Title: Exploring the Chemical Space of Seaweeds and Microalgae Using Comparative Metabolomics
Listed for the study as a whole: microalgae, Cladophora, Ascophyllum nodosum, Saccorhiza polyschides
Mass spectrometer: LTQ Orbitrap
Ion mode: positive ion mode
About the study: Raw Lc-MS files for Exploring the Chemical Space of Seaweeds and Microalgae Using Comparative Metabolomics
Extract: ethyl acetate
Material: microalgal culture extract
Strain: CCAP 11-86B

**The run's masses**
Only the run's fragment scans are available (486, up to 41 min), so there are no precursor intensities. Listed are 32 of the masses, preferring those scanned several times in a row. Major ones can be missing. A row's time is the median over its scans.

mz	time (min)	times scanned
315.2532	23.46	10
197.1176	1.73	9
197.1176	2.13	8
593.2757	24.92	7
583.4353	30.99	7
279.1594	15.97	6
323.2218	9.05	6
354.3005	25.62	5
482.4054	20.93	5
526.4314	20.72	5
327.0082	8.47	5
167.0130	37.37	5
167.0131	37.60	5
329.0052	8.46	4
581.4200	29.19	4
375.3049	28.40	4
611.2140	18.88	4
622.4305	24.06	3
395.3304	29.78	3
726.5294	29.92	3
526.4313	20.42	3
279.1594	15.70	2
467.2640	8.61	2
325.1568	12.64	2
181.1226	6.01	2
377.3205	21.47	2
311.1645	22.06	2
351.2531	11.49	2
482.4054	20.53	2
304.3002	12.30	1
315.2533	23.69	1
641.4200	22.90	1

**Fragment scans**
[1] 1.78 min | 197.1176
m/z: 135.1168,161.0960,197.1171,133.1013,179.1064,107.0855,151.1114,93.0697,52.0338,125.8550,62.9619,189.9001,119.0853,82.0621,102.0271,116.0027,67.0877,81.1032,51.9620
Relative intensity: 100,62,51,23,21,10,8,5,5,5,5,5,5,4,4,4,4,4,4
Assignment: C11H16O3, [M+H]+: Loliolide or an isomer (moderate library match). CC1(C)CC(O)CC2(C)OC(=O)C=C12.
Assigned peaks: 93.0697 C7H9+; 107.0855 C8H11+ (C3H6O3 lost); 119.0853 C9H11+ (C2H6O3 lost); 133.1013 C10H13+ (CH2O2 + H2O lost); 135.1168 C10H15+ (CH2O3 lost); 151.1114 C10H15O+ (CH2O2 lost); 161.0960 C11H13O+ (2 H2O lost); 179.1064 C11H15O2+ (H2O lost); 197.1171 C11H17O3+ precursor

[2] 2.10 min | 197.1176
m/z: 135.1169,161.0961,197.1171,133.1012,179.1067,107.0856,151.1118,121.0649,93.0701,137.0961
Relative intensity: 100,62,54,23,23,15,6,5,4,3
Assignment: [M+H]+ of C11H16O3. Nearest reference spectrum Loliolide, CC1(C)CC(O)CC2(C)OC(=O)C=C12; the fit is partial, so an isomer is as likely. Compound class: Organoheterocyclic compounds / Benzofurans.
Assigned peaks: 93.0701 C7H9+; 107.0856 C8H11+ (C3H6O3 lost); 121.0649 C8H9O+ (C3H8O2 lost); 133.1012 C10H13+ (CH2O2 + H2O lost); 135.1169 C10H15+ (CH2O3 lost); 137.0961 C9H13O+ (C2H4O2 lost); 151.1118 C10H15O+ (CH2O2 lost); 161.0961 C11H13O+ (2 H2O lost); 179.1067 C11H15O2+ (H2O lost); 197.1171 C11H17O3+ precursor

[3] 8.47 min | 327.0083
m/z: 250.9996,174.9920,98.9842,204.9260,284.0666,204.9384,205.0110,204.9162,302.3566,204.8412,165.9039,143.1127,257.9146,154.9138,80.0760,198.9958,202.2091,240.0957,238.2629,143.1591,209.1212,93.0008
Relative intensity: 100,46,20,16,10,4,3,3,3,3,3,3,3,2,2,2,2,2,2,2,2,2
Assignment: C9H19Cl3O4P+; most likely C9H18Cl3O4P as [M+H]+. No structure assigned. A better scan would help confirm this.
Chance of each structure for C9H18Cl3O4P [M+H]+: Tris(1-chloro-2-propyl)phosphate, CC(CCl)OP(=O)(OC(C)CCl)OC(C)CCl, p=0.32; Tris(2-chloropropyl) phosphate, CC(Cl)COP(=O)(OCC(C)Cl)OCC(C)Cl, p=0.04; 1-chloropropan-2-yl bis(3-chloropropyl) phosphate, CC(CCl)OP(=O)(OCCCCl)OCCCCl, p=0.03; something else, p=0.61

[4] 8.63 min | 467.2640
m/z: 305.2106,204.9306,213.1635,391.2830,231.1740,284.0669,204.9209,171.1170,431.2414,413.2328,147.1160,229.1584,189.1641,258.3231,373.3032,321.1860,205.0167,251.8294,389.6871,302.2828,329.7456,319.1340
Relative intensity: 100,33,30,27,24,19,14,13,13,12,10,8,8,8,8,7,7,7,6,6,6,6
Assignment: C25H39O8+; most likely C25H38O8 as [M+H]+. No structure assigned.
Assigned peaks: 147.1160 C11H15+; 171.1170 C13H15+; 189.1641 C14H21+; 213.1635 C16H21+; 229.1584 C16H21O+; 231.1740 C16H23O+; 305.2106 C19H29O3+; 413.2328 C25H33O5+ (3 H2O lost)

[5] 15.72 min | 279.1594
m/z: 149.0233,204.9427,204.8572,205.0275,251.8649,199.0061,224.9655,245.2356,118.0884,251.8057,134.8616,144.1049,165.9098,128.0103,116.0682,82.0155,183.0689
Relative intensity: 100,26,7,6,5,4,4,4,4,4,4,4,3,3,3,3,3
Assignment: C16H23O4+; most likely C16H22O4 as [M+H]+. No structure assigned. Class: Benzene and substituted derivatives.
Assigned peaks: 149.0233 C8H5O3+

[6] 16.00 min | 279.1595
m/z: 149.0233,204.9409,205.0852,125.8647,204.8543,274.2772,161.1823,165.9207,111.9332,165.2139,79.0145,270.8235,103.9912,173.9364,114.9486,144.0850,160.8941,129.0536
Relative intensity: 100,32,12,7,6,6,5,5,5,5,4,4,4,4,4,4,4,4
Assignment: [M+H]+ of C16H22O4; a weak lead is Dibutyl phthalate, CCCCOC(=O)c1ccccc1C(=O)OCCCC or something close to it. Class: Benzene and substituted derivatives.
Assigned peaks: 149.0233 C8H5O3+; 205.0852 C12H13O3+ (C4H10O lost)
Chance of each structure for C16H22O4 [M+H]+: Dibutyl phthalate, CCCCOC(=O)c1ccccc1C(=O)OCCCC, p=0.44; Butyl isobutyl phthalate, CCCCOC(=O)c1ccccc1C(=O)OCC(C)C, p=0.05; something else, p=0.51

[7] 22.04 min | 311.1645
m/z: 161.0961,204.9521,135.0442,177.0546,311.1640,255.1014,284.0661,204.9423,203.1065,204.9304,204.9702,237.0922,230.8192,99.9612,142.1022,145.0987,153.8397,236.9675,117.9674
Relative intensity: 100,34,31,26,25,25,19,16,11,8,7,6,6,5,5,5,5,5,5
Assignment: [M+H]+ of C20H22O3; best candidate, uncertain: Avobenzone, COc1ccc(C(=O)CC(=O)c2ccc(C(C)(C)C)cc2)cc1. Class: Linear 1,3-diarylpropanoids. A better scan would help confirm this.
Assigned peaks: 135.0442 C8H7O2+; 161.0961 C11H13O+; 177.0546 C10H9O3+; 203.1065 C13H15O2+; 255.1014 C16H15O3+ (C4H8 lost); 311.1640 C20H23O3+ precursor
Chance of each structure for C20H22O3 [M+H]+: Avobenzone, COc1ccc(C(=O)CC(=O)c2ccc(C(C)(C)C)cc2)cc1, p=0.54; COc1ccc(C(O)=CC(=O)c2ccc(C(C)(C)C)cc2)cc1, p=0.03; something else, p=0.43

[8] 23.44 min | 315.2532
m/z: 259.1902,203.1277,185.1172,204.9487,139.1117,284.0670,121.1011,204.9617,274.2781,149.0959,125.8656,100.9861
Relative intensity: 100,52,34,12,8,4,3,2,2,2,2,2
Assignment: [M+H]+ of Dibutyl sebacate (C18H34O4); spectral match. CCCCOC(=O)CCCCCCCCC(=O)OCCCC.
Assigned peaks: 121.1011 C9H13+; 139.1117 C9H15O+; 149.0959 C10H13O+; 185.1172 C10H17O3+; 203.1277 C10H19O4+; 259.1902 C14H27O4+ (*OC(=O)CCCCCCCCC(=O)OCCCC)

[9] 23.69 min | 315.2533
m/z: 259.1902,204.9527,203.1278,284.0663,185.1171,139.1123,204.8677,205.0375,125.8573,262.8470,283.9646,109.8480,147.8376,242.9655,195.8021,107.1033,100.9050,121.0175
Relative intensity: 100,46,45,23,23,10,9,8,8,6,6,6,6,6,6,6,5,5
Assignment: [M+H]+ of C18H34O4; best candidate, uncertain: Dibutyl sebacate, CCCCOC(=O)CCCCCCCCC(=O)OCCCC. Class: Fatty Acyls. A better scan would help confirm this.
Assigned peaks: 139.1123 C9H15O+; 185.1171 C10H17O3+; 203.1278 C10H19O4+; 259.1902 C14H27O4+ (C4H8 lost)
Chance of each structure for C18H34O4 [M+H]+: Dibutyl sebacate, CCCCOC(=O)CCCCCCCCC(=O)OCCCC, p=0.57; 10-octoxy-10-oxodecanoic acid, CCCCCCCCOC(=O)CCCCCCCCC(=O)O, p=0.05; something else, p=0.38

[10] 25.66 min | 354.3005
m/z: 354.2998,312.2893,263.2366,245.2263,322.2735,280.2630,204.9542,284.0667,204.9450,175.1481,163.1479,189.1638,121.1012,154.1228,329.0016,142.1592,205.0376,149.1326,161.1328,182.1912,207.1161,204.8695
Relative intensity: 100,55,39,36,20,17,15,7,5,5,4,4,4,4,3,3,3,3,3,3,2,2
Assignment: C21H40NO3+; most likely C21H39NO3 as [M+H]+. No structure assigned. Class: Fatty Acyls.
Assigned peaks: 121.1012 C9H13+; 142.1592 C9H20N+; 149.1326 C11H17+; 154.1228 C9H16NO+; 161.1328 C12H17+; 163.1479 C12H19+; 175.1481 C13H19+; 182.1912 C12H24N+; 189.1638 C14H21+; 245.2263 C18H29+; 263.2366 C18H31O+ (C3H9NO2 lost); 280.2630 C18H34NO+ (C3H6O2 lost); 312.2893 C19H38NO2+ (C2H2O lost); 322.2735 C20H36NO2+ (CH4O lost); 354.2998 C21H40NO3+ precursor

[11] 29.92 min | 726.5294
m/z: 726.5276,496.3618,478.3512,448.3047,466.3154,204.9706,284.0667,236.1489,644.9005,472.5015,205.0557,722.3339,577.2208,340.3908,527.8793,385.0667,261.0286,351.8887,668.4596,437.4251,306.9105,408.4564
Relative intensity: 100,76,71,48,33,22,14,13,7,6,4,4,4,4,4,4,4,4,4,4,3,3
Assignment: C44H72NO7+; most likely C44H71NO7 as [M+H]+. No structure assigned. Class: Glycerolipids.
Assigned peaks: 236.1489 C10H22NO5+; 408.4564 C28H58N+; 448.3047 C26H42NO5+; 466.3154 C26H44NO6+; 478.3512 C28H48NO5+; 496.3618 C28H50NO6+; 726.5276 C44H72NO7+ precursor

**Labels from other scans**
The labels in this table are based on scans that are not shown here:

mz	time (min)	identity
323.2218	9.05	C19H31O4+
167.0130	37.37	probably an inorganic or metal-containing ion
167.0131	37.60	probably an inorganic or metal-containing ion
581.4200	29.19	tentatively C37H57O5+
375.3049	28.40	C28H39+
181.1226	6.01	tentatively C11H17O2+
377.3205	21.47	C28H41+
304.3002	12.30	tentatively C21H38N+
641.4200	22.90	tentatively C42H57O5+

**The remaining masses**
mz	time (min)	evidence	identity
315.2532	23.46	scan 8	putatively Dibutyl sebacate, C18H34O4 [M+H]+, usually a lab contaminant
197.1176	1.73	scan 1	tentatively Loliolide or an isomer, C11H16O3 [M+H]+
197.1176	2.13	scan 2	tentatively Loliolide or an isomer, C11H16O3 [M+H]+
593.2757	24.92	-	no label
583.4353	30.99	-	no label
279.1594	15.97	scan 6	tentatively Dibutyl phthalate or an isomer, C16H22O4 [M+H]+, usually a lab contaminant
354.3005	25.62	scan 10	probably C21H39NO3 [M+H]+
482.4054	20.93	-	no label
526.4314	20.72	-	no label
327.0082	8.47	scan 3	probably C9H18Cl3O4P [M+H]+
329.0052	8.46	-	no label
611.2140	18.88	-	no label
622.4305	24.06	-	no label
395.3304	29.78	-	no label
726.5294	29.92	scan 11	probably C44H71NO7 [M+H]+
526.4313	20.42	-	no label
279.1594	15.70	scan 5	probably C16H22O4 [M+H]+
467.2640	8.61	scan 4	probably C25H38O8 [M+H]+
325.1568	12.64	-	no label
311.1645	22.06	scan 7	tentatively Avobenzone, C20H22O3 [M+H]+
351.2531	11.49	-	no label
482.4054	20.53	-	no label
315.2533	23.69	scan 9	tentatively Dibutyl sebacate, C18H34O4 [M+H]+, usually a lab contaminant

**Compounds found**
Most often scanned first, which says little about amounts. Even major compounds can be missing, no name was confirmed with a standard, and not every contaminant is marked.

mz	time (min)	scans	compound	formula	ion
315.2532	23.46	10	putatively Dibutyl sebacate, usually a lab contaminant	C18H34O4	[M+H]+
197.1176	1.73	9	tentatively Loliolide or an isomer	C11H16O3	[M+H]+
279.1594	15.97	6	tentatively Dibutyl phthalate or an isomer, usually a lab contaminant	C16H22O4	[M+H]+
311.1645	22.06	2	tentatively Avobenzone	C20H22O3	[M+H]+